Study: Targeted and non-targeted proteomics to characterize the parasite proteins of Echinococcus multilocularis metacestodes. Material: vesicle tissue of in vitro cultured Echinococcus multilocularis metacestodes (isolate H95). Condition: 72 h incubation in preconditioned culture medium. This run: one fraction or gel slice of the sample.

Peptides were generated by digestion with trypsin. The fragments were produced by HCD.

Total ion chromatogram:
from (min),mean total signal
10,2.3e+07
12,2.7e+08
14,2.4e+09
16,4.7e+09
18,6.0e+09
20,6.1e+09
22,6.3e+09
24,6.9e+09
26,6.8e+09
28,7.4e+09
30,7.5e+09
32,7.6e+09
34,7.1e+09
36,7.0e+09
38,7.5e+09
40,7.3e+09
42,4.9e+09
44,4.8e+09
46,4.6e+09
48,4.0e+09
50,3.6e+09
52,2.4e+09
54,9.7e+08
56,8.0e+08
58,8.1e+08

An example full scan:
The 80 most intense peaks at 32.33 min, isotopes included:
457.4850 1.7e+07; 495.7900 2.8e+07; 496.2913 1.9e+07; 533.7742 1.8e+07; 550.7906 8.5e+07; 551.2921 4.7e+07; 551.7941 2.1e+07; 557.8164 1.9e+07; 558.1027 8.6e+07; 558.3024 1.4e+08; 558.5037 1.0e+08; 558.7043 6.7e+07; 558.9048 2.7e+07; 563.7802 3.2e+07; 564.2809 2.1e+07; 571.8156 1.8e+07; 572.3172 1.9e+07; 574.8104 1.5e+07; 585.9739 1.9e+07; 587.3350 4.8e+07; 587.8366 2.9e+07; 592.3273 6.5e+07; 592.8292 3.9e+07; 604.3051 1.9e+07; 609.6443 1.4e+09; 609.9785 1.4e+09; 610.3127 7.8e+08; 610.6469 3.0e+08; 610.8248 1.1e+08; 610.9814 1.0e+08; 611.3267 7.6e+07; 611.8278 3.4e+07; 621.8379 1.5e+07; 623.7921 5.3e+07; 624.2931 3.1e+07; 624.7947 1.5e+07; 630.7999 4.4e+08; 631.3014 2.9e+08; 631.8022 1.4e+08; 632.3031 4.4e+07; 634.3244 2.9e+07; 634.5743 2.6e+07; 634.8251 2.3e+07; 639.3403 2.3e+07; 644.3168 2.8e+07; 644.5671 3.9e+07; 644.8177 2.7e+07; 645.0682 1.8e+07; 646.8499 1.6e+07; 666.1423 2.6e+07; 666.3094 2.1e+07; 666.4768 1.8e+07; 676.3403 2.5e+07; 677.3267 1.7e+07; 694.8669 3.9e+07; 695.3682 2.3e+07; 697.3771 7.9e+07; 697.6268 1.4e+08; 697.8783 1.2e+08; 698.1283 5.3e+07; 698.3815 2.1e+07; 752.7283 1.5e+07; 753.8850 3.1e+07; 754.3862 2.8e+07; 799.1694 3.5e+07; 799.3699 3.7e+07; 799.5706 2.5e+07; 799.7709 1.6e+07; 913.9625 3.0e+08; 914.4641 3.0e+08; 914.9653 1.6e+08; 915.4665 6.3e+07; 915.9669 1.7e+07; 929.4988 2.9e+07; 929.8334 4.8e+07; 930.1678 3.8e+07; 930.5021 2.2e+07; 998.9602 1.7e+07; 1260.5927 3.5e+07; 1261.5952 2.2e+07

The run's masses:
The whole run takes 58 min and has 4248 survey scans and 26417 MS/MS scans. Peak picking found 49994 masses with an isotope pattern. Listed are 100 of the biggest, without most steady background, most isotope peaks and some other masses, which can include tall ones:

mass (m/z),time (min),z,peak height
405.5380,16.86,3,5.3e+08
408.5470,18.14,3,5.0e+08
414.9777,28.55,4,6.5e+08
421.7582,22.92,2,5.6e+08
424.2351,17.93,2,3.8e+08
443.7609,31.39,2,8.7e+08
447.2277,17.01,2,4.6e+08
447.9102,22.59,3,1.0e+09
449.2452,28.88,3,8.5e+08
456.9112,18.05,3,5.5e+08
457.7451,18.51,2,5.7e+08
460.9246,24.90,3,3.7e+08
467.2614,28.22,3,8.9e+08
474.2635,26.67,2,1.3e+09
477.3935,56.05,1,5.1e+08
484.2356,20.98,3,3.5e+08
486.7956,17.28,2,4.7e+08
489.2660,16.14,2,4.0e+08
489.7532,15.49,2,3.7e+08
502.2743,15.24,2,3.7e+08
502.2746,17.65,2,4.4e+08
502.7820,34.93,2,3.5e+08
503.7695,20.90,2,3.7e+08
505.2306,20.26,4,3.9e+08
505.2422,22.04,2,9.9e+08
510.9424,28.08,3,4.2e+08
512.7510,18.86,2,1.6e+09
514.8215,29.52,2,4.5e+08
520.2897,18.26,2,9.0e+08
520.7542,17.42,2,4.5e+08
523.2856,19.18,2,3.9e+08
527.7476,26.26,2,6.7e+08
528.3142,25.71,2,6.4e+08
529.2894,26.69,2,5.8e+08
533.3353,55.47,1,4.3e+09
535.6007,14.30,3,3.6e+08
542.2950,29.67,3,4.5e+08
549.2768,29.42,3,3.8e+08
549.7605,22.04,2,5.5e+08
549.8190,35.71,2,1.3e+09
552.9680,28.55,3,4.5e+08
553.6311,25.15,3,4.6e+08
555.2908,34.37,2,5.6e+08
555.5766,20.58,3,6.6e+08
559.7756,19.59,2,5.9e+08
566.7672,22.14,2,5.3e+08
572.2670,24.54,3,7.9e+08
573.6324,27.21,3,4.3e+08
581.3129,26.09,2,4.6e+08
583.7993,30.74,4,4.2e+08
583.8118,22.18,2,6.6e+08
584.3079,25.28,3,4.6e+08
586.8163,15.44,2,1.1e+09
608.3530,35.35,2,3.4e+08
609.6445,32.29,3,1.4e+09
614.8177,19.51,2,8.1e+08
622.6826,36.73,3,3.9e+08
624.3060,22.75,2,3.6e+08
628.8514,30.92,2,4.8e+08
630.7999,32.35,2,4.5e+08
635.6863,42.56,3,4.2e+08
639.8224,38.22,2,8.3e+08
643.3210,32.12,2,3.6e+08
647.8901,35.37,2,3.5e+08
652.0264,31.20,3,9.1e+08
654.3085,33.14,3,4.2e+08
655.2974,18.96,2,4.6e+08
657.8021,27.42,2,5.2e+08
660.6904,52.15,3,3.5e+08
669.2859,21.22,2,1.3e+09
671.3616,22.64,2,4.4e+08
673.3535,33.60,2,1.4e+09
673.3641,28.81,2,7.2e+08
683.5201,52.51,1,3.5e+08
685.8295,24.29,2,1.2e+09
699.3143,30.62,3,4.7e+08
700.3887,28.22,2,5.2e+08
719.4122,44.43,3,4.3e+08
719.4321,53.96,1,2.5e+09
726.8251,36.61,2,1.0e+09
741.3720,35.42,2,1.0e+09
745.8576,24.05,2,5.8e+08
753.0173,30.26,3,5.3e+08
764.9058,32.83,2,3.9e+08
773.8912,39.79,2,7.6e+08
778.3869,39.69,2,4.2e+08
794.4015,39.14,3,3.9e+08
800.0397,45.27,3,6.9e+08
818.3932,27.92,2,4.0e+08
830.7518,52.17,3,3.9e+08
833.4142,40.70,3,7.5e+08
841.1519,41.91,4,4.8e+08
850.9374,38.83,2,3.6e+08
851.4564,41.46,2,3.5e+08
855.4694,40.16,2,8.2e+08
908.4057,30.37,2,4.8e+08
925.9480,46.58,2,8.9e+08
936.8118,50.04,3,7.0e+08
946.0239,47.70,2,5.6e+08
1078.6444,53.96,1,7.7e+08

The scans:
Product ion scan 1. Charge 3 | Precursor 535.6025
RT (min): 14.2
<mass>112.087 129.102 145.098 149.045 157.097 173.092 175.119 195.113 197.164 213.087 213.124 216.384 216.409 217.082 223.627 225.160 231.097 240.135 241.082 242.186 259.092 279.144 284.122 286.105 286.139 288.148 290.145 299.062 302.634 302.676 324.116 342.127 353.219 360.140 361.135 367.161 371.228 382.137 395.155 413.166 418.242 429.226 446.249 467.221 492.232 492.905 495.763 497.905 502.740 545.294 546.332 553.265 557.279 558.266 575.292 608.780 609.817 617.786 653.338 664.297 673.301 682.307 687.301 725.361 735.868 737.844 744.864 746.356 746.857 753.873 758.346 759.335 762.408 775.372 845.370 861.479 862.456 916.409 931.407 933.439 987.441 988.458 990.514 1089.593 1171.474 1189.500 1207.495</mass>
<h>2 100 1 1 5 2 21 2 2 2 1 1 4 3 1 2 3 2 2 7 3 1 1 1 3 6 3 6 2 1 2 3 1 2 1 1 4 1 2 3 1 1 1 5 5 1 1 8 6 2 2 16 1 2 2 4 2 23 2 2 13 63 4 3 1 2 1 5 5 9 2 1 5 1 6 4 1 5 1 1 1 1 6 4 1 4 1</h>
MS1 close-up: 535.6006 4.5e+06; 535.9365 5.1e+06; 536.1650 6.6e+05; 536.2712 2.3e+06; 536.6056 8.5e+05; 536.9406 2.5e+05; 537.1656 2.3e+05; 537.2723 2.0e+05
Suggested sequence: LKEETAASAEERDR
Confidence: 99%
Next best: none in contention
From: Antigen II/3 (elp, Q05768)
What each peak is:
112.087  imm R-NH3
145.098  internal-TA-CO
173.092  internal-TA
175.119  y1
213.087  internal-ET-H2O
223.627  y3++
225.160  b2-NH3
231.097  internal-ET
241.082  internal-EE-H2O
242.186  b2
259.092  internal-EE
279.144  y4-H2O++
288.148  y4++
290.145  y2
342.127  internal-EET-H2O
353.219  b3-H2O
360.140  internal-EET
371.228  b3
446.249  y3
467.221  y8++
497.905  y13+++
502.740  y9++
553.265  y10++
557.279  y4-H2O
558.266  y4-NH3
575.292  y4
608.780  y11-H2O++
617.786  y11++
673.301  y12-H2O++
682.307  y12++
687.301  y5-NH3
737.844  y13-NH3++
746.356  y13++
746.857  y13++ isotope
758.346  y6-NH3
775.372  y6
845.370  y7-NH3
916.409  y8-NH3
933.439  y8
987.441  y9-NH3
Apparently also in the isolation window: VGGSSEVEVSEKKDR (3+, m/z 535.94): b2 157.097, y3 418.242, y4 546.332, y6 762.408, y7 861.479, y8 990.514, y9 1089.593

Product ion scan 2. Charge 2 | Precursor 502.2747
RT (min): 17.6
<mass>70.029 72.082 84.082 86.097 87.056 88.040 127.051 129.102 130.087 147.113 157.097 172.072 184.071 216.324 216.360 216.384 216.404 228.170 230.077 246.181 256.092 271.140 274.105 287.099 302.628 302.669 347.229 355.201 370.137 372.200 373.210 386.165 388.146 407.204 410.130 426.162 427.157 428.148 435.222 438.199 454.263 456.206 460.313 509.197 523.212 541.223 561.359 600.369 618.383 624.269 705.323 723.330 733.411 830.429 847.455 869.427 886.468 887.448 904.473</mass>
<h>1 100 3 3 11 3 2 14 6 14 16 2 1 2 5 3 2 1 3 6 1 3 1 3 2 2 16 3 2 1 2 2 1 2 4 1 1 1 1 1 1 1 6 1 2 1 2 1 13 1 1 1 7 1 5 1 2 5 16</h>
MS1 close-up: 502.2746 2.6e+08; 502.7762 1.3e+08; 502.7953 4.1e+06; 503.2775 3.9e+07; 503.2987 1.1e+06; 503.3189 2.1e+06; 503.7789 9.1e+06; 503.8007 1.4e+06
Suggested sequence: VGNDGTITVK
Confidence: 99%
Next best: none in contention
From: Heat shock protein 60 (EmuJ_001190900, A0A068XUP7)
What each peak is:
72.082  imm V
84.082  imm K-NH3
86.097  imm L/I
87.056  imm N
88.040  imm D
129.102  a2
130.087  y1-NH3
147.113  y1
157.097  b2
172.072  internal-GN
228.170  y2-H2O
230.077  internal-ND
246.181  y2
256.092  internal-DGT-H2O
271.140  b3
274.105  internal-DGT
287.099  internal-GND
347.229  y3
373.210  internal-GTIT
386.165  b4
388.146  internal-NDGT
426.162  b5-NH3
460.313  y4
561.359  y5
600.369  y6-H2O
618.383  y6
733.411  y7
830.429  y8-NH3
847.455  y8
886.468  y9-H2O
887.448  y9-NH3
904.473  y9

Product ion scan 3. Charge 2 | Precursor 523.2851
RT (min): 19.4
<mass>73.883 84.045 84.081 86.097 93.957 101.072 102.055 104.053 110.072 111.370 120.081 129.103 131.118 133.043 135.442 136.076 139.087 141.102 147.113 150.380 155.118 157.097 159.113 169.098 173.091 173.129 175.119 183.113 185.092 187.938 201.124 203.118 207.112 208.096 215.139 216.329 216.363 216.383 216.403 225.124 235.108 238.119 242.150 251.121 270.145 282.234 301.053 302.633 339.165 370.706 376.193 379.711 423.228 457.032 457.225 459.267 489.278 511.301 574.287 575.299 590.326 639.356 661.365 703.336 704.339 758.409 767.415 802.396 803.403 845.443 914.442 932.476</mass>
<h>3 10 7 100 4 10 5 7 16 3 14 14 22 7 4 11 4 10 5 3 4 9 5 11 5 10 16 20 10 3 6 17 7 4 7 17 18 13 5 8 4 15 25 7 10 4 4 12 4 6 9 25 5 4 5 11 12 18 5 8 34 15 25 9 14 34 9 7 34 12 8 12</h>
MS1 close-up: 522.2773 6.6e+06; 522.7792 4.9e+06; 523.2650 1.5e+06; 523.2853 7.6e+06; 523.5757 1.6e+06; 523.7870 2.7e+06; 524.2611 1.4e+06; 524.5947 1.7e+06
Suggested sequence: LSSPATLNSR
Confidence: 99%
Next best: none in contention
From: Trypsin (P00761, Sus scrofa), a common contaminant
What each peak is:
86.097  imm L/I
173.129  a2
175.119  y1
183.113  b2-H2O
201.124  b2
270.145  b3-H2O
370.706  y7-H2O++
376.193  y3
379.711  y7++
423.228  y8++
489.278  y4
590.326  y5
661.365  y6
758.409  y7
845.443  y8
932.476  y9

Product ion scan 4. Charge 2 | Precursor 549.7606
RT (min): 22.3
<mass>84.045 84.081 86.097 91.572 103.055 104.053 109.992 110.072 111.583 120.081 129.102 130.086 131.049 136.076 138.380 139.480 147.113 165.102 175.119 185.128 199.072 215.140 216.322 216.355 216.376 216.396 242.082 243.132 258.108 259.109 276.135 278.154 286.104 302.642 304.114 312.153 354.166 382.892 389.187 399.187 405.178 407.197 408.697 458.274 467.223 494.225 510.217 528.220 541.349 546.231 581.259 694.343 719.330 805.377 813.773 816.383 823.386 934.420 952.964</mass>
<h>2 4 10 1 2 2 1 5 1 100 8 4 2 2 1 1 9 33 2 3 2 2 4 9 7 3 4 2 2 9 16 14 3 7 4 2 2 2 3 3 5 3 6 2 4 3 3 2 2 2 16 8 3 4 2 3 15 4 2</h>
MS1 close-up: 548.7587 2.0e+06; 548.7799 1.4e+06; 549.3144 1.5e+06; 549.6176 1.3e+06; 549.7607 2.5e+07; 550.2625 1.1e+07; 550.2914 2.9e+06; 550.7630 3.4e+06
Suggested sequence: FQEISSEMK
Confidence: 99%
Next best: none in contention
From: Elongation factor 1-alpha (EmuJ_000982200, A0A068YIV7)
What each peak is:
84.045  imm E-H2O
84.081  imm K-NH3
86.097  imm L/I
104.053  imm M
120.081  imm F
129.102  y1-H2O
130.086  y1-NH3
147.113  y1
215.140  internal-EI-CO
243.132  internal-EI
258.108  internal-QE
259.109  b2-NH3
276.135  b2
278.154  y2
286.104  internal-SSE-H2O
304.114  internal-SSE
389.187  y3-H2O
405.178  b3
407.197  y3
467.223  y8-H2O++
494.225  y4
581.259  y5
694.343  y6
805.377  y7-H2O
823.386  y7
934.420  y8-NH3

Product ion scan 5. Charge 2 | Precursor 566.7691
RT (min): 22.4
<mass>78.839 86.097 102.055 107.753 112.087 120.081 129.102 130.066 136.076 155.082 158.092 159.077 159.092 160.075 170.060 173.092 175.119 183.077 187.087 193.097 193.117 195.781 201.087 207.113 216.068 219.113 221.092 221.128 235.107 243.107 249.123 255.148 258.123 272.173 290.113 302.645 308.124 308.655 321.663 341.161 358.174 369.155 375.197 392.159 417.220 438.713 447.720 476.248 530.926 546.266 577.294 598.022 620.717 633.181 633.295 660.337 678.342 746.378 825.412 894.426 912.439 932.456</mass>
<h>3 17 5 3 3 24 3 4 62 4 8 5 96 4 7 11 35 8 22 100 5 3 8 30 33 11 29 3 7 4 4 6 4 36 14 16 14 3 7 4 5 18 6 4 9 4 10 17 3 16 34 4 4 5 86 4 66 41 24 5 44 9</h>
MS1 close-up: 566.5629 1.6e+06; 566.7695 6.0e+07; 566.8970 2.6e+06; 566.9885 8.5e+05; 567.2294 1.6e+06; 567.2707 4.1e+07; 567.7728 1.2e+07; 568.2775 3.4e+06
Suggested sequence: GYSFTTTAER
Confidence: 99%
Next best: none in contention
From: Actin cytoplasmic type 5 (EmuJ_000036300, A0A087VX00)
What each peak is:
102.055  imm E
112.087  imm R-NH3
120.081  imm F
136.076  imm Y
155.082  internal-TA-H2O
158.092  y1-NH3
173.092  internal-TA
175.119  y1
183.077  internal-AE-H2O
193.097  a2
201.087  internal-AE
207.113  internal-SF-CO
221.092  b2
221.128  internal-FT-CO
235.107  internal-SF
249.123  internal-FT
290.113  b3-H2O
308.124  b3
358.174  y3-NH3
375.197  y3
447.720  y8-H2O++
476.248  y4
577.294  y5
660.337  y6-H2O
678.342  y6
825.412  y7
894.426  y8-H2O
912.439  y8

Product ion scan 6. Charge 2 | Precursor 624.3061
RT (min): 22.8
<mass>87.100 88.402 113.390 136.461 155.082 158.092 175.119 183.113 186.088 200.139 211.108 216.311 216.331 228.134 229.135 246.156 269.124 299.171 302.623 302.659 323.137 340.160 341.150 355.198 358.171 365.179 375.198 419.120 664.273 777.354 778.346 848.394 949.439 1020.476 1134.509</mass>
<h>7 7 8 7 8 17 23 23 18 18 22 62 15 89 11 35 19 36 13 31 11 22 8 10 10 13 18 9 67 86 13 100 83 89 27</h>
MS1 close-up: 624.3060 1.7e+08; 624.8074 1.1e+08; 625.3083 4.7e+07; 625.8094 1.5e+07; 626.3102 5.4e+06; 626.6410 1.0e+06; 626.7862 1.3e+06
Suggested sequence: INATAIC(+57.02)EEAR
Confidence: 99%
Next best: none in contention
From: transketolase (EmuJ_000103100, A0A077RCQ5)
What each peak is:
158.092  y1-NH3
175.119  y1
186.088  internal-NA
200.139  a2
211.108  b2-NH3
228.134  b2
246.156  y2
299.171  b3
358.171  y3-NH3
375.198  y3
419.120  internal-C(+57.02)EE
664.273  y5
777.354  y6
848.394  y7
949.439  y8
1020.476  y9
1134.509  y10

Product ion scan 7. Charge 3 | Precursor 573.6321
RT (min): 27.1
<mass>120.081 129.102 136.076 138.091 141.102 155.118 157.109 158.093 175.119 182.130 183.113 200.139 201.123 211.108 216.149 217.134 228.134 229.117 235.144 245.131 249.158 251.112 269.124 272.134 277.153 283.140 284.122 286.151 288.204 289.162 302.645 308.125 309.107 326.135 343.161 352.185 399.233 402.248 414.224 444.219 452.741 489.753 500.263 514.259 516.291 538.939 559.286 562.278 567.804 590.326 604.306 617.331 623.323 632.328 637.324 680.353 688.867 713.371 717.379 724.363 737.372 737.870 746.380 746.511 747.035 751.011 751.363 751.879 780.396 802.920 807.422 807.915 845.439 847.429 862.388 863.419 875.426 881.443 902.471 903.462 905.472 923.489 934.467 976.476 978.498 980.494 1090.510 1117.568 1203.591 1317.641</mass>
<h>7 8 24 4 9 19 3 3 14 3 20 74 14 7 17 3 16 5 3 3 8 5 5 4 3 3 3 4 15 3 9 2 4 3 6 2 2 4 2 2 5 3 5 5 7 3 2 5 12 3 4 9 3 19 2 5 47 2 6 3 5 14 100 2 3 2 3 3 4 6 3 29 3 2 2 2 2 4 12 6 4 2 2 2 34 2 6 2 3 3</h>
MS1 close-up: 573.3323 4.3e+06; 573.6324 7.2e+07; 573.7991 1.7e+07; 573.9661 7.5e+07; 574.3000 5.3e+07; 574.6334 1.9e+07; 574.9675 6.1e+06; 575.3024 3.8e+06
Suggested sequence: NLDIERPTYTNLNR
Confidence: 99%
Next best: none in contention
From: Tubulin alpha chain (EmuJ_000886400, A0A068YD59)
What each peak is:
136.076  imm Y
157.109  y1-H2O
158.093  y1-NH3
175.119  y1
200.139  a2
201.123  internal-LD-CO
211.108  b2-NH3
228.134  b2
229.117  internal-LD
272.134  y2-NH3
286.151  internal-ER
289.162  y2
326.135  b3-NH3
343.161  b3
399.233  internal-IER
402.248  y3
489.753  y8++
514.259  internal-DIER
516.291  y4
559.286  y9-NH3++
567.804  y9++
617.331  y5
623.323  y10-H2O++
632.328  y10++
680.353  y11-NH3++
688.867  y11++
724.363  b6-NH3
737.372  y12-H2O++
737.870  y12-NH3++
746.380  y12++
780.396  y6
802.920  y13++
881.443  y7
978.498  y8
1117.568  y9-NH3
1203.591  b10
1317.641  b11

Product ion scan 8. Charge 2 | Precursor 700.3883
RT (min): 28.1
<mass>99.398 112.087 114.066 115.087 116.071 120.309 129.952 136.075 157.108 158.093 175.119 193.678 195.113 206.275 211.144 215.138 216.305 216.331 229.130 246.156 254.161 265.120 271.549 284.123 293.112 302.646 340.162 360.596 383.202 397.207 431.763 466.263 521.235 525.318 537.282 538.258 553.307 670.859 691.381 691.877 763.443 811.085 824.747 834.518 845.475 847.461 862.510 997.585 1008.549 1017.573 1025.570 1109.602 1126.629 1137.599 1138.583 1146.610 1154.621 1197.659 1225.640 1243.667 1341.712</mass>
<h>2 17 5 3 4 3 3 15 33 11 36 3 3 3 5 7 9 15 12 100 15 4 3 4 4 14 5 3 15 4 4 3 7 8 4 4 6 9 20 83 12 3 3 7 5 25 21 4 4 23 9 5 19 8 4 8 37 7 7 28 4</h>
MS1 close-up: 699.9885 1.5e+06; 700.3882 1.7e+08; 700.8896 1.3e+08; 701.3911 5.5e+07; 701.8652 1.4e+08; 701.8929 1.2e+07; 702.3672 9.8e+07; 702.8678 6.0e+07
Suggested sequence: RPEGIPLVYEAR
Confidence: 99%
Next best: none in contention
From: phosphoenolpyruvate carboxykinase (GTP) (I3NX80)
What each peak is:
112.087  imm R-NH3
136.075  imm Y
157.108  y1-H2O
158.093  y1-NH3
175.119  y1
211.144  internal-IP
229.130  y2-NH3
246.156  y2
254.161  b2
284.123  internal-PEG
293.112  internal-YE
383.202  b3
397.207  internal-PEGI
431.763  b8++
521.235  y4-NH3
538.258  y4
553.307  b5
691.381  p-H2O++
691.877  p-NH3++
763.443  b7
834.518  a8
845.475  b8-NH3
847.461  y7
862.510  b8
997.585  a9
1008.549  b9-NH3
1017.573  y9
1025.570  b9
1126.629  a10
1137.599  b10-NH3
1146.610  y10
1154.621  b10
1197.659  a11
1225.640  b11
1243.667  y11

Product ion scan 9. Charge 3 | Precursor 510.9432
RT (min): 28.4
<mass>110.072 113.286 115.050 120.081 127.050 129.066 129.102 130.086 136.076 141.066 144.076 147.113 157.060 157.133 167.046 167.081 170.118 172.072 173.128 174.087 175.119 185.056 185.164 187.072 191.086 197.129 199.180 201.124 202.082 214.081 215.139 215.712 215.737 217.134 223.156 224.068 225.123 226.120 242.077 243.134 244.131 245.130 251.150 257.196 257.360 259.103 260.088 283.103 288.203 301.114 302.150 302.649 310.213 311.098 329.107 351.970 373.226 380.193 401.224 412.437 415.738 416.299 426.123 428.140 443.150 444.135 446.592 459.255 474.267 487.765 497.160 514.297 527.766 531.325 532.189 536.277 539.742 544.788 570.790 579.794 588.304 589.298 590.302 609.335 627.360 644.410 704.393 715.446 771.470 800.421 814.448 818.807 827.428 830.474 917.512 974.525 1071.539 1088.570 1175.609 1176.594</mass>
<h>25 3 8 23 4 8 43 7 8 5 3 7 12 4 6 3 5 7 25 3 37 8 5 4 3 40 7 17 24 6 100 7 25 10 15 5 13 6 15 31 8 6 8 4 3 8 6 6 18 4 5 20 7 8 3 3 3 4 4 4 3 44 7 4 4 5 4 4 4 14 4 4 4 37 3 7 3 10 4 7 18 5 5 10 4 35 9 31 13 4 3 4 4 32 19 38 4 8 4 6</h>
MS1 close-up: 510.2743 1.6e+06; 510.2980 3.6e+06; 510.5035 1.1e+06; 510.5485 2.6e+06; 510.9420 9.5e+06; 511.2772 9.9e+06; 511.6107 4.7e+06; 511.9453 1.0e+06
Suggested sequence: ELVSNASDALDKLR
Confidence: 99%
Next best: none in contention
From: Heat shock protein 90 (EmuJ_000723800, A0A068YBV0)
What each peak is:
175.119  y1
215.139  a2
225.123  b2-H2O
243.134  b2
288.203  y2
415.738  y7++
416.299  y3
459.255  y8++
514.297  y4-NH3
531.325  y4
644.410  y5
715.446  y6
830.474  y7
917.512  y8

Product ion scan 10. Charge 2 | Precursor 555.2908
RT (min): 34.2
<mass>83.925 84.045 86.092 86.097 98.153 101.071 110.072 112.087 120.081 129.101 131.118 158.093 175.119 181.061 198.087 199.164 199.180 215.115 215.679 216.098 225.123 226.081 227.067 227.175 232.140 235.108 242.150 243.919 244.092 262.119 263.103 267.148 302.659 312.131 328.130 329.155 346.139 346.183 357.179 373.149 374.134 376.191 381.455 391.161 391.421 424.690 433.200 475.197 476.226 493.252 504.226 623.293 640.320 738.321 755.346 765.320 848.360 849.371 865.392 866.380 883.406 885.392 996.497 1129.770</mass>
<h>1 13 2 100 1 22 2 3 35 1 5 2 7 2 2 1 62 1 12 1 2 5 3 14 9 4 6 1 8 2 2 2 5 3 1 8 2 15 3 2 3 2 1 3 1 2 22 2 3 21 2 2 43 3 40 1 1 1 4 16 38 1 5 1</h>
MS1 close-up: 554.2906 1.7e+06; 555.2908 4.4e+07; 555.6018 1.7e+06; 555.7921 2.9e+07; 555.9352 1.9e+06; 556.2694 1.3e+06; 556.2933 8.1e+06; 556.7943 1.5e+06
Suggested sequence: LLQDFFNGR
Confidence: 99%
Next best: none in contention
From: Heat shock 70 kDa protein 4 (EmuJ_001085400, A0A068YEZ5)
What each peak is:
84.045  imm Q-NH3
86.097  imm L/I
101.071  imm Q
112.087  imm R-NH3
120.081  imm F
158.093  y1-NH3
175.119  y1
199.180  a2
215.115  y2-NH3
216.098  internal-QD-CO
227.175  b2
232.140  y2
235.108  internal-DF-CO
242.150  internal-LQ
244.092  internal-QD
262.119  internal-FN
263.103  internal-DF
329.155  y3-NH3
346.183  y3
357.179  internal-LQD
391.161  internal-QDF
433.200  y7-H2O++
476.226  y4-NH3
493.252  y4
623.293  y5-NH3
640.320  y5
738.321  y6-NH3
755.346  y6
865.392  y7-H2O
866.380  y7-NH3
883.406  y7
996.497  y8

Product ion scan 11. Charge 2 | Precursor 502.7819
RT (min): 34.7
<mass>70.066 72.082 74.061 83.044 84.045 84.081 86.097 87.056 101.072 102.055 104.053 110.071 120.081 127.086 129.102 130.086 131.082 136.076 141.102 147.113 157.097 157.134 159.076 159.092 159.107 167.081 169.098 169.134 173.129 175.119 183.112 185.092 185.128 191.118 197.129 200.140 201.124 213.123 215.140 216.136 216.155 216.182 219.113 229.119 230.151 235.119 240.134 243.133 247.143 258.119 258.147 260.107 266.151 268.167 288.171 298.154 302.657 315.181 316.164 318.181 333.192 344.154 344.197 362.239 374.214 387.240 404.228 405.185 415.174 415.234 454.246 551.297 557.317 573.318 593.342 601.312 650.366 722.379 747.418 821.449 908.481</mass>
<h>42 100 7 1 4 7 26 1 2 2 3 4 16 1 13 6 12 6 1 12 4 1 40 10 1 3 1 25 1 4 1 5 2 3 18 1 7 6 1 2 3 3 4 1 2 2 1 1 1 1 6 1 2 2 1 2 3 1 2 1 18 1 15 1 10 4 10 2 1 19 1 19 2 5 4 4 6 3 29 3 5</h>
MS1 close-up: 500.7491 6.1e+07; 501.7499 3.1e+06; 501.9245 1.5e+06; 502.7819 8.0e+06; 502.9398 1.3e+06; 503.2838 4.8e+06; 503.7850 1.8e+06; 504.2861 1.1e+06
Suggested sequence: TGVPVFAWK
Confidence: 99%
Next best: none in contention
From: Adenosylhomocysteinase (EmuJ_000076900, A0A087VXV3)
What each peak is:
70.066  imm P
72.082  imm V
74.061  a1
84.081  imm K-NH3
120.081  imm F
129.102  y1-H2O
130.086  y1-NH3
131.082  a2
147.113  y1
157.097  internal-GV
159.076  b2
159.092  imm W
169.134  internal-VP-CO
191.118  internal-FA-CO
197.129  internal-VP
219.113  internal-FA
230.151  a3
240.134  b3-H2O
247.143  internal-VF
258.147  b3
315.181  y2-H2O
316.164  y2-NH3
318.181  internal-VFA
333.192  y2
344.197  internal-PVF
374.214  y6++
404.228  y3
415.234  y7-NH3++
551.297  y4
601.312  internal-PVFAW
650.366  y5
747.418  y6

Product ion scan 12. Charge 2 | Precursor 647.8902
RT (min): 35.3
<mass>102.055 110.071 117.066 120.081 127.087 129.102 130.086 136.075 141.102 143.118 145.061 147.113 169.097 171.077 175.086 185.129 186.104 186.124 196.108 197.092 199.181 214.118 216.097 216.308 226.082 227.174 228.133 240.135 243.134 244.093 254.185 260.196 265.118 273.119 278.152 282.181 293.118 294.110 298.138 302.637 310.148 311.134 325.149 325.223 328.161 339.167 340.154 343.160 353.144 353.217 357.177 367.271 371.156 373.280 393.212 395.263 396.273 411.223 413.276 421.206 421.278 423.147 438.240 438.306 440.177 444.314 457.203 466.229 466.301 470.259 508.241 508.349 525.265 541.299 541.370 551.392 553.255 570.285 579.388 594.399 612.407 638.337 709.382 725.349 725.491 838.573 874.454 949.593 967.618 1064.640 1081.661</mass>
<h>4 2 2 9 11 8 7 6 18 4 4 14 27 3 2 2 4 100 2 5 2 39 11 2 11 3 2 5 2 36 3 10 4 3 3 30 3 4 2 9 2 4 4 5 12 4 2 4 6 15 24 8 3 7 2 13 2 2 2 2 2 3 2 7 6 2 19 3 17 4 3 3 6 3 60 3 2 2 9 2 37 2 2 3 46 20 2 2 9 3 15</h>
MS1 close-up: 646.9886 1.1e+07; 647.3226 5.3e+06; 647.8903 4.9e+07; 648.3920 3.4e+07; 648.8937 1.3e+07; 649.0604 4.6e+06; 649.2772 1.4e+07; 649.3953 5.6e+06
Suggested sequence: NVNEIIAPALIK
Confidence: 99%
Next best: none in contention
From: Enolase (EmuJ_000514200, A0A068Y6F2)
What each peak is:
102.055  imm E
129.102  y1-H2O
130.086  y1-NH3
141.102  internal-AP-CO
147.113  y1
169.097  internal-AP
185.129  internal-IA
186.124  a2
196.108  b2-H2O
197.092  b2-NH3
199.181  internal-II-CO
214.118  b2
216.097  internal-NE-CO
226.082  internal-NE-H2O
227.174  internal-II
240.135  internal-APA
243.134  internal-EI
244.093  internal-NE
260.196  y2
282.181  internal-IAP
310.148  b3-H2O
311.134  b3-NH3
325.149  internal-VNE-H2O
328.161  b3
339.167  internal-NEI-H2O
343.160  internal-VNE
353.217  internal-IAPA
357.177  internal-NEI
373.280  y3
395.263  internal-IIAP
440.177  b4-NH3
444.314  y4
457.203  b4
470.259  internal-NEII
541.370  y5
570.285  b5
612.407  y6
725.491  y7
838.573  y8
967.618  y9
1064.640  y10-NH3
1081.661  y10

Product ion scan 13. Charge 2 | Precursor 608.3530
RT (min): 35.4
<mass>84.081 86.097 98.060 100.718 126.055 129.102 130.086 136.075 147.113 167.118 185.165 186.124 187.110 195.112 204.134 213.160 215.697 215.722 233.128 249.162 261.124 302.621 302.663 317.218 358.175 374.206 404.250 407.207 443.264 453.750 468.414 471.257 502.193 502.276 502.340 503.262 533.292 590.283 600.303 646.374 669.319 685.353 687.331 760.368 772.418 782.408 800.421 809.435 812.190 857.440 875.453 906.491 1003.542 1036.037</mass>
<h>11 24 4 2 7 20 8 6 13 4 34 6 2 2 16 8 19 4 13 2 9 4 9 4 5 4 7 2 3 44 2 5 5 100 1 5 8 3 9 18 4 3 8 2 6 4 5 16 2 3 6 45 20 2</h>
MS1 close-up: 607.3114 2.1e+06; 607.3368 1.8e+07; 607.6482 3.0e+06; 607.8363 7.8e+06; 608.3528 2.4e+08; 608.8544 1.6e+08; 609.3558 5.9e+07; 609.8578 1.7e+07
Suggested sequence: LVPPYLESLGK
Confidence: 99%
Next best: none in contention
From: Citrate synthase (EmuJ_001028500, A0A068YK77)
What each peak is:
84.081  imm K-NH3
86.097  imm L/I
129.102  y1-H2O
130.086  y1-NH3
136.075  imm Y
147.113  y1
167.118  internal-PP-CO
185.165  a2
186.124  y2-H2O
187.110  y2-NH3
195.112  internal-PP
204.134  y2
213.160  b2
233.128  internal-PY-CO
261.124  internal-PY
317.218  y3
358.175  internal-PPY
374.206  internal-PYL
404.250  y4
453.750  y8++
471.257  internal-PPYL
502.276  y9++
533.292  y5
590.283  internal-PYLES
600.303  internal-PPYLE
646.374  y6
687.331  internal-PPYLES
809.435  y7
906.491  y8
1003.542  y9

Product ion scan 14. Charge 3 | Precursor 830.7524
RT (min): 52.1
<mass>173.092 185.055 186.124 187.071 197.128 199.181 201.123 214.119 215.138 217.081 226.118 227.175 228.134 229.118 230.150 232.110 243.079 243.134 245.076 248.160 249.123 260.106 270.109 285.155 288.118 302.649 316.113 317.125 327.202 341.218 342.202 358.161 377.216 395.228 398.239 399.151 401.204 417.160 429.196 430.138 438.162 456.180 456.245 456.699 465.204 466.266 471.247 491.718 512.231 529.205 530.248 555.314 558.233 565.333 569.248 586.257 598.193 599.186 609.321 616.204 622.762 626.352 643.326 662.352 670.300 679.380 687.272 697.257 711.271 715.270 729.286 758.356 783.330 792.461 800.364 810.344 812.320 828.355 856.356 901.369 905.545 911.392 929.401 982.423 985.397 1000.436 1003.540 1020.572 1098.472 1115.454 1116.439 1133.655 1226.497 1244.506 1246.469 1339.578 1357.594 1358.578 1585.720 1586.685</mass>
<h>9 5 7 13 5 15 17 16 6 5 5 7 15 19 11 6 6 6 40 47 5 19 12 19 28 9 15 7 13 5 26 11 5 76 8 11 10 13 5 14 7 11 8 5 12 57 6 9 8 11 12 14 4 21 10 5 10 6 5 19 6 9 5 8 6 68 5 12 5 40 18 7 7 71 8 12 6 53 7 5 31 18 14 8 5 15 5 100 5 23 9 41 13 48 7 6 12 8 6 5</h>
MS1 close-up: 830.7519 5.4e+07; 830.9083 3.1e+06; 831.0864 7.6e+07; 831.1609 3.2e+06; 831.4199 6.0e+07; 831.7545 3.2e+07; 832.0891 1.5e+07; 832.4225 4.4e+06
Suggested sequence: VC(+57.02)GPDGEITADELIDILNVAFTK
Confidence: 99%
Next best: none in contention
From: Calpain A (EmuJ_000911200, A0A068Y9K5)
What each peak is:
173.092  internal-TA
186.124  internal-NV-CO
187.071  internal-GE
197.128  internal-IT-H2O
199.181  internal-LI-CO
201.123  internal-ID-CO
214.119  internal-NV
215.138  internal-IT
217.081  internal-DE-CO
227.175  internal-LI
228.134  internal-LN
229.118  internal-ID
230.150  y2-H2O
232.110  a2
243.134  internal-EI
245.076  internal-DE
248.160  y2
249.123  internal-FT
260.106  b2
270.109  internal-GPD
285.155  internal-NVA
288.118  internal-TAD
316.113  internal-ADE
317.125  b3
327.202  internal-LNV
341.218  internal-ILN
342.202  internal-LID
358.161  internal-DEL
377.216  y3-H2O
395.228  y3
398.239  internal-LNVA
399.151  internal-PDGE
401.204  internal-GEIT
417.160  internal-TADE
429.196  internal-ADEL
430.138  internal-C(+57.02)GPD
456.245  internal-DILN
466.266  y4
471.247  internal-DELI
512.231  internal-PDGEI
529.205  b5
565.333  y5
662.352  y6-NH3
679.380  y6
687.272  a7
697.257  b7-H2O
715.270  b7
792.461  y7
800.364  a8
810.344  b8-H2O
828.355  b8
905.545  y8
911.392  b9-H2O
929.401  b9
982.423  b10-H2O
1000.436  b10
1003.540  y9-NH3
1020.572  y9
1133.655  y10
1226.497  b12-H2O
1244.506  b12
1339.578  b13-H2O
1357.594  b13

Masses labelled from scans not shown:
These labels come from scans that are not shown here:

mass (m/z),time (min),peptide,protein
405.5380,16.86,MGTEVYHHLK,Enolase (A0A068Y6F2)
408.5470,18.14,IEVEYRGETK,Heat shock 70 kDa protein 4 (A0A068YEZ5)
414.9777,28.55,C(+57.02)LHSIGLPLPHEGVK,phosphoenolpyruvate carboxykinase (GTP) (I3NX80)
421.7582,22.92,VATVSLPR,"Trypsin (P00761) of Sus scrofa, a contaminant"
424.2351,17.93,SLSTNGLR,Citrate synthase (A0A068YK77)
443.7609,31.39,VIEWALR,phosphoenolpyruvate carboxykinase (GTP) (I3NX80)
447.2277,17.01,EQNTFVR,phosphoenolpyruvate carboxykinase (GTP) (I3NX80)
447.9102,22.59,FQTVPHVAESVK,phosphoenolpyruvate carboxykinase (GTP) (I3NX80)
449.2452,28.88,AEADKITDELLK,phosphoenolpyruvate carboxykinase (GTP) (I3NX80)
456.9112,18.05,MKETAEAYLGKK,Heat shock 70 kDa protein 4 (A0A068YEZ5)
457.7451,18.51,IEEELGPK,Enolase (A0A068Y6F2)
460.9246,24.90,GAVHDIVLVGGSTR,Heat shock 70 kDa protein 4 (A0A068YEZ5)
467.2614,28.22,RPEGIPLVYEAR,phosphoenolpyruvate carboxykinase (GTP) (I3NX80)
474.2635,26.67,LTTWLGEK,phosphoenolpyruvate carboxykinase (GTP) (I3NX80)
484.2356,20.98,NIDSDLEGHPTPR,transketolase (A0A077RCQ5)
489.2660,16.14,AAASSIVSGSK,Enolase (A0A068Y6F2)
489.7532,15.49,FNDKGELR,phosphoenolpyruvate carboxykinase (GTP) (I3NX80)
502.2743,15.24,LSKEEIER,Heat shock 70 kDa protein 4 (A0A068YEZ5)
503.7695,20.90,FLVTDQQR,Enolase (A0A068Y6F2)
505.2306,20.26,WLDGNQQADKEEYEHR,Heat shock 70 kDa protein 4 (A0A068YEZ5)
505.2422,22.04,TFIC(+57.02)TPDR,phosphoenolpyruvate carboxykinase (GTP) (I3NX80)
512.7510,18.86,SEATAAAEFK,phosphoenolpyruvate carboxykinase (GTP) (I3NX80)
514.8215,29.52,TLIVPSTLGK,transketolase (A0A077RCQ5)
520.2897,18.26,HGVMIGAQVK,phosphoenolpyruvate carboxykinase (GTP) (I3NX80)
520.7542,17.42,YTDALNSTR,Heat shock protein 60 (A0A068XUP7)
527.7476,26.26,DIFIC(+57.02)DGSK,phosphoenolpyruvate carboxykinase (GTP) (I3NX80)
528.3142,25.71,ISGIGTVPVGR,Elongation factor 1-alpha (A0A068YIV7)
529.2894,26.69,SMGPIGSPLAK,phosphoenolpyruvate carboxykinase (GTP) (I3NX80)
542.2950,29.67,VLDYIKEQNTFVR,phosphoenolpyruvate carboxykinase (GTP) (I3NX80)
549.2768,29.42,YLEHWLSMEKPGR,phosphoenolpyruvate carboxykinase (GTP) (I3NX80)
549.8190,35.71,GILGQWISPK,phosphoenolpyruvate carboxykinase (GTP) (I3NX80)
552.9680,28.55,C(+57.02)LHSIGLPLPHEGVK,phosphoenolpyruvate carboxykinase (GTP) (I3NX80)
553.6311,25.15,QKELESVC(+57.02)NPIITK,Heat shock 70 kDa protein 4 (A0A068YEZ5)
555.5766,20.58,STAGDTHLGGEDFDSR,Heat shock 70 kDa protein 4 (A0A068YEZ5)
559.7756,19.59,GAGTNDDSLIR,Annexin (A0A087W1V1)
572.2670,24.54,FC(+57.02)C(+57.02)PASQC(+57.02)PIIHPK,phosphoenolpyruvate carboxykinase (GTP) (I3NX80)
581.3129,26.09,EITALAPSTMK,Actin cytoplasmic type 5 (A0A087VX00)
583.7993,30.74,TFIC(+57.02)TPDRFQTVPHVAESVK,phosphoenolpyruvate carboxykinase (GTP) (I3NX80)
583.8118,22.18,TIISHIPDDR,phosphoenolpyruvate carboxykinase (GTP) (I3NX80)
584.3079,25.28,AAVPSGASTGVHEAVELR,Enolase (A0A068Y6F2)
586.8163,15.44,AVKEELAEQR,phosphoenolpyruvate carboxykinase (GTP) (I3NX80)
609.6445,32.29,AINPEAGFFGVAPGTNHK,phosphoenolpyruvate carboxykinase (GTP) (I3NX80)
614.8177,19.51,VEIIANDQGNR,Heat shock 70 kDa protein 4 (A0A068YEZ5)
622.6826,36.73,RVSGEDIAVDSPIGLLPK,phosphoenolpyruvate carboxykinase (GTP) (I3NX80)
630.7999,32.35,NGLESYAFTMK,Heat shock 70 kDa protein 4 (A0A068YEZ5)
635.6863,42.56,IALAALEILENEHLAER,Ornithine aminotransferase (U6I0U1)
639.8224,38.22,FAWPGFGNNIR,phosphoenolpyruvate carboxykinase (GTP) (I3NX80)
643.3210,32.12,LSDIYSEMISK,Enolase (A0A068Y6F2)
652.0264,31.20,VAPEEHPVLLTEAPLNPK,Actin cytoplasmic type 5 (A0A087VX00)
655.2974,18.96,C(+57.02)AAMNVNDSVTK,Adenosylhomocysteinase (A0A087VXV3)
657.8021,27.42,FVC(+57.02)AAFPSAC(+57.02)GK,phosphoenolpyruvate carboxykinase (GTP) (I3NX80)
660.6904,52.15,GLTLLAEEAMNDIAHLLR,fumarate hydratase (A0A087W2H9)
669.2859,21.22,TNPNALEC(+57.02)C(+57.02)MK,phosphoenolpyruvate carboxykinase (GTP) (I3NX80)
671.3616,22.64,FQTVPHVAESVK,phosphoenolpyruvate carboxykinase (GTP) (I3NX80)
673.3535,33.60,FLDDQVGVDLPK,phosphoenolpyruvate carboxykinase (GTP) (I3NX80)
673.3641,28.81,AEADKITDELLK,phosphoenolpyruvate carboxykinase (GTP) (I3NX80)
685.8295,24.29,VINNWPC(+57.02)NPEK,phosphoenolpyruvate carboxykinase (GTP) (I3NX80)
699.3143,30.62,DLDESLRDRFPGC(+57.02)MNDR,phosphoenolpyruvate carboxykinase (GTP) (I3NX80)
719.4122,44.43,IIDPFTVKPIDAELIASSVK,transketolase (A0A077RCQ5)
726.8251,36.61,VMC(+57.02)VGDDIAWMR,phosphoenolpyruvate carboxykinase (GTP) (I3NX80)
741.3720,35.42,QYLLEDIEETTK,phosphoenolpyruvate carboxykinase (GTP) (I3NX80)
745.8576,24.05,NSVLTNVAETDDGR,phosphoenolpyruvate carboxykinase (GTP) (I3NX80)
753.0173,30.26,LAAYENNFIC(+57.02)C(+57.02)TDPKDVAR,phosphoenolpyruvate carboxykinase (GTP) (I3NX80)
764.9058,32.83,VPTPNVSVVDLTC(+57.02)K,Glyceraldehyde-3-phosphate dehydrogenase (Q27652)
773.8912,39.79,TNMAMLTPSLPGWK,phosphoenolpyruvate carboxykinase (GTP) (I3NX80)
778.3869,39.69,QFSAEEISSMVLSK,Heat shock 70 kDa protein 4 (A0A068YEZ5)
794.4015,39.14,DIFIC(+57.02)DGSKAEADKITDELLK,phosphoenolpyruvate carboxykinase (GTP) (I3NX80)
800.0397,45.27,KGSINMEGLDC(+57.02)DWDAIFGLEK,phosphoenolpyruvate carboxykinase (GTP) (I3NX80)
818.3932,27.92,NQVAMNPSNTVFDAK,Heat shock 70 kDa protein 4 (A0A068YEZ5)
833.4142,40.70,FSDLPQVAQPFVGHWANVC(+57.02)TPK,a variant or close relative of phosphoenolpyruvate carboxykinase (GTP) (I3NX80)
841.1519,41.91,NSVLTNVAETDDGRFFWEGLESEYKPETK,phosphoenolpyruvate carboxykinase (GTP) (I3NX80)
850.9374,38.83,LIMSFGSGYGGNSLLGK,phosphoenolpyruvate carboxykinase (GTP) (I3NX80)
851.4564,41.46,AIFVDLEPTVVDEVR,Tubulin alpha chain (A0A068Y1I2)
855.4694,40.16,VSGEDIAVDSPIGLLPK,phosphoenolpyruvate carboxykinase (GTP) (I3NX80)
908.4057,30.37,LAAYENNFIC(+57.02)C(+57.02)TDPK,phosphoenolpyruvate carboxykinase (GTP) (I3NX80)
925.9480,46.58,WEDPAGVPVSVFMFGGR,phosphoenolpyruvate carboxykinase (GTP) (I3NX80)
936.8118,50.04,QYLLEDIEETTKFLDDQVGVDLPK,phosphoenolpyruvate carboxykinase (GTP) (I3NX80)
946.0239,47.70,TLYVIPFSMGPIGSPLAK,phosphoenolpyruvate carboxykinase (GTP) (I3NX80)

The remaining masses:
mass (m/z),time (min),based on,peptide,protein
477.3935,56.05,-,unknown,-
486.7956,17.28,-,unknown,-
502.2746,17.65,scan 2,VGNDGTITVK,Heat shock protein 60 (A0A068XUP7)
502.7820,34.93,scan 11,TGVPVFAWK,Adenosylhomocysteinase (A0A087VXV3)
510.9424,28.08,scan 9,ELVSNASDALDKLR,Heat shock protein 90 (A0A068YBV0)
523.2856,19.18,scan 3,LSSPATLNSR,"Trypsin (P00761) of Sus scrofa, a contaminant"
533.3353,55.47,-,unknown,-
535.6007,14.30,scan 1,LKEETAASAEERDR,elp
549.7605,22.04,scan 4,FQEISSEMK,Elongation factor 1-alpha (A0A068YIV7)
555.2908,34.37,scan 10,LLQDFFNGR,Heat shock 70 kDa protein 4 (A0A068YEZ5)
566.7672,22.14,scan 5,GYSFTTTAER,Actin cytoplasmic type 5 (A0A087VX00)
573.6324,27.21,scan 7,NLDIERPTYTNLNR,Tubulin alpha chain (A0A068YD59)
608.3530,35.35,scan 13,LVPPYLESLGK,Citrate synthase (A0A068YK77)
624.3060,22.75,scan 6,INATAIC(+57.02)EEAR,transketolase (A0A077RCQ5)
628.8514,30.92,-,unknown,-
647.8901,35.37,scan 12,NVNEIIAPALIK,Enolase (A0A068Y6F2)
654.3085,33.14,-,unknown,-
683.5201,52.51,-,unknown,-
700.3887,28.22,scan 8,RPEGIPLVYEAR,phosphoenolpyruvate carboxykinase (GTP) (I3NX80)
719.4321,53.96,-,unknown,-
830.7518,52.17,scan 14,VC(+57.02)GPDGEITADELIDILNVAFTK,Calpain A (A0A068Y9K5)
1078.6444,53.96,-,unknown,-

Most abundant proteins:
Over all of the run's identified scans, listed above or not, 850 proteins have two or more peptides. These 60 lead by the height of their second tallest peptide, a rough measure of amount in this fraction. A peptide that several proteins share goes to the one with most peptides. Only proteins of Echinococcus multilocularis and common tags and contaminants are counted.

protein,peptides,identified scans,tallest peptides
phosphoenolpyruvate carboxykinase (GTP) (I3NX80),94,550,1.6e+09 1.4e+09 1.4e+09
"Heat shock 70 kDa protein 4 (EmuJ_001085400, A0A068YEZ5)",68,225,8.1e+08 7.6e+08 6.9e+08
"Actin cytoplasmic type 5 (EmuJ_000036300, A0A087VX00)",33,113,9.1e+08 7.0e+08 5.3e+08
"Elongation factor 1-alpha (EmuJ_000982200, A0A068YIV7)",29,104,6.4e+08 5.5e+08 3.4e+08
"Enolase (EmuJ_000514200, A0A068Y6F2)",34,94,5.7e+08 5.3e+08 4.6e+08
"Heat shock protein 60 (EmuJ_001190900, A0A068XUP7)",50,141,4.5e+08 4.5e+08 4.4e+08
"Tubulin alpha chain (EmuJ_000886400, A0A068YD59)",31,117,5.2e+08 4.3e+08 4.1e+08
"transketolase (EmuJ_000103100, A0A077RCQ5)",35,75,4.5e+08 4.3e+08 3.6e+08
"Trypsin (P00761, Sus scrofa), a common contaminant",4,11,5.6e+08 3.9e+08 2.8e+08
"Adenosylhomocysteinase (EmuJ_000076900, A0A087VXV3)",31,77,4.6e+08 3.5e+08 3.2e+08
"Citrate synthase (EmuJ_001028500, A0A068YK77)",37,76,3.8e+08 3.4e+08 3.0e+08
"Calpain A (EmuJ_000911200, A0A068Y9K5)",61,117,3.9e+08 3.1e+08 2.8e+08
"Tubulin beta-2 chain (TUB-2, Q9NFZ6)",40,117,5.7e+08 3.1e+08 2.9e+08
Glyceraldehyde-3-phosphate dehydrogenase (Q27652),16,37,3.9e+08 3.1e+08 2.8e+08
"Succinate dehydrogenase [ubiquinone] flavoprotein subunit, mitochondrial (EmuJ_000422600, A0A068Y498)",49,108,5.2e+08 3.0e+08 2.9e+08
"Fructose-bisphosphate aldolase (FBPA, Q9GP32)",30,61,3.4e+08 3.0e+08 2.9e+08
"Actin cytoplasmic A3 (EmuJ_000407200, A0A068XX95)",14,29,5.5e+08 3.0e+08 1.3e+08
"Ornithine aminotransferase (EmuJ_001032200, U6I0U1)",41,99,4.2e+08 2.9e+08 2.3e+08
"Tubulin alpha chain (EmuJ_000413200, A0A068Y1I2)",17,38,3.5e+08 2.8e+08 2.4e+08
"Glucose-6-phosphate isomerase (PGI, A7LKP5)",30,65,2.7e+08 2.7e+08 2.5e+08
"Antigen II/3 (elp, Q05768)",48,98,3.6e+08 2.6e+08 2.1e+08
"ATP synthase subunit alpha (EmuJ_000720500, A0A068Y4E4)",29,67,3.2e+08 2.6e+08 2.4e+08
"Tubulin beta-3 chain (TUB-3, Q9NFZ5)",27,68,2.3e+08 2.2e+08 2.0e+08
"Heat shock protein 90 (EmuJ_000008700, A0A087VWA8)",20,52,2.2e+08 2.2e+08 1.8e+08
"Beta-galactosidase (EmuJ_000741700, A0A068Y5S4)",15,33,3.0e+08 2.2e+08 1.8e+08
"Calpain (EmuJ_000719700, A0A068YBR8)",53,94,2.8e+08 2.1e+08 2.0e+08
"Phosphoglycerate kinase (EmuJ_001043100, A0A068YDR2)",30,65,2.0e+08 2.0e+08 1.7e+08
"phosphoglucomutase (alpha-D-glucose-1,6-bisphosphate-dependent) (EmuJ_000943900, A0A068YB15)",23,34,2.4e+08 1.9e+08 1.8e+08
"Elongation factor 2 (EmuJ_000865300, A0A068Y960)",40,65,2.8e+08 1.8e+08 1.6e+08
"Isocitrate dehydrogenase [NADP] (EmuJ_001068500, A0A068YDW6)",34,64,3.1e+08 1.7e+08 1.5e+08
"UTP--glucose-1-phosphate uridylyltransferase (EmuJ_000843500, A0A068Y7S5)",36,58,1.7e+08 1.7e+08 1.6e+08
"Tegumental protein (EmuJ_000372400, A0A068XW45)",6,11,2.5e+08 1.6e+08 1.6e+08
"Heat shock protein 90 (EmuJ_000723800, A0A068YBV0)",2,3,4.2e+08 1.6e+08
"Protein disulfide-isomerase (EmuJ_000094600, A0A087VY02)",37,66,1.9e+08 1.5e+08 1.2e+08
"Endoplasmic reticulum chaperone BiP (GRP78, Q24895)",37,59,1.5e+08 1.5e+08 1.4e+08
"Protein disulfide-isomerase (EmuJ_001022300, A0A068YGS7)",34,57,1.9e+08 1.5e+08 1.4e+08
"Acetyl coenzyme A hydrolase transferase (EmuJ_001087900, A0A068YM40)",24,49,2.3e+08 1.5e+08 1.5e+08
"Alpha-1,4 glucan phosphorylase (EmuJ_000501600, A0A068Y3L6)",57,107,1.5e+08 1.4e+08 1.3e+08
Glutamate dehydrogenase (A0A068Y8H1),37,52,1.5e+08 1.4e+08 9.8e+07
"Synaptic vesicle membrane protein VAT 1 (EmuJ_000935200, A0A068YH49)",24,50,3.2e+08 1.4e+08 1.2e+08
"Ubiquitin ribosomal protein L40 (EmuJ_000516800, A0A068Y3Y6)",7,22,1.6e+08 1.4e+08 9.1e+07
"T complex protein 1 subunit zeta (EmuJ_000140900, A0A077RCZ4)",44,65,1.8e+08 1.3e+08 1.2e+08
"Actin modulator protein (EmuJ_000882500, A0A068Y8T5)",24,40,1.4e+08 1.3e+08 1.1e+08
"Malate dehydrogenase, cytoplasmic (EmuJ_000417100, A0A068Y451)",22,39,1.5e+08 1.3e+08 1.0e+08
"Tubulin beta-1 chain (TUB-1, Q9NFZ7)",16,37,1.3e+08 1.3e+08 1.3e+08
"Heat shock protein 70 (EmuJ_001065400, A0A068YL31)",21,30,1.9e+08 1.3e+08 1.2e+08
"T-complex protein 1 subunit gamma (EmuJ_000872100, A0A068YCU0)",29,55,1.3e+08 1.2e+08 1.2e+08
"T-complex protein 1 subunit alpha (EmuJ_000826700, A0A068YEM2)",31,52,1.3e+08 1.2e+08 1.0e+08
"ATP synthase subunit beta (EmuJ_000752000, A0A068YCF1)",24,49,1.8e+08 1.2e+08 1.2e+08
Calreticulin (A0A068YA41),21,34,1.4e+08 1.2e+08 9.7e+07
"Stress-induced-phosphoprotein 1 (EmuJ_000264900, A0A087W2F4)",39,68,1.4e+08 1.1e+08 9.7e+07
"T-complex protein 1 subunit beta (EmuJ_000702700, A0A068Y3Z8)",34,66,1.2e+08 1.1e+08 1.0e+08
"dihydropyrimidinase (EmuJ_000953400, A0A068YBB3)",35,65,1.2e+08 1.1e+08 8.4e+07
"Aconitate hydratase, mitochondrial (EmuJ_000158800, A0A087VZY6)",38,63,1.4e+08 1.1e+08 1.0e+08
"Malic enzyme (EmuJ_001145700, A0A068YNF1)",25,42,1.6e+08 1.1e+08 9.4e+07
"T-complex protein 1 subunit delta (EmuJ_000909400, A0A068YGI4)",29,41,1.1e+08 1.1e+08 9.5e+07
"Eukaryotic translation elongation factor 1 (EmuJ_000113800, A0A087VYS3)",20,31,1.4e+08 1.1e+08 1.0e+08
"Lamin (EmuJ_000973400, A0A068YFE8)",47,60,1.6e+08 1.0e+08 9.4e+07
"T-complex protein 1 subunit theta (EmuJ_000683800, A0A068YAT9)",37,56,1.1e+08 1.0e+08 9.4e+07
"fumarate hydratase (EmuJ_000256500, A0A087W2H9)",29,41,3.5e+08 1.0e+08 9.6e+07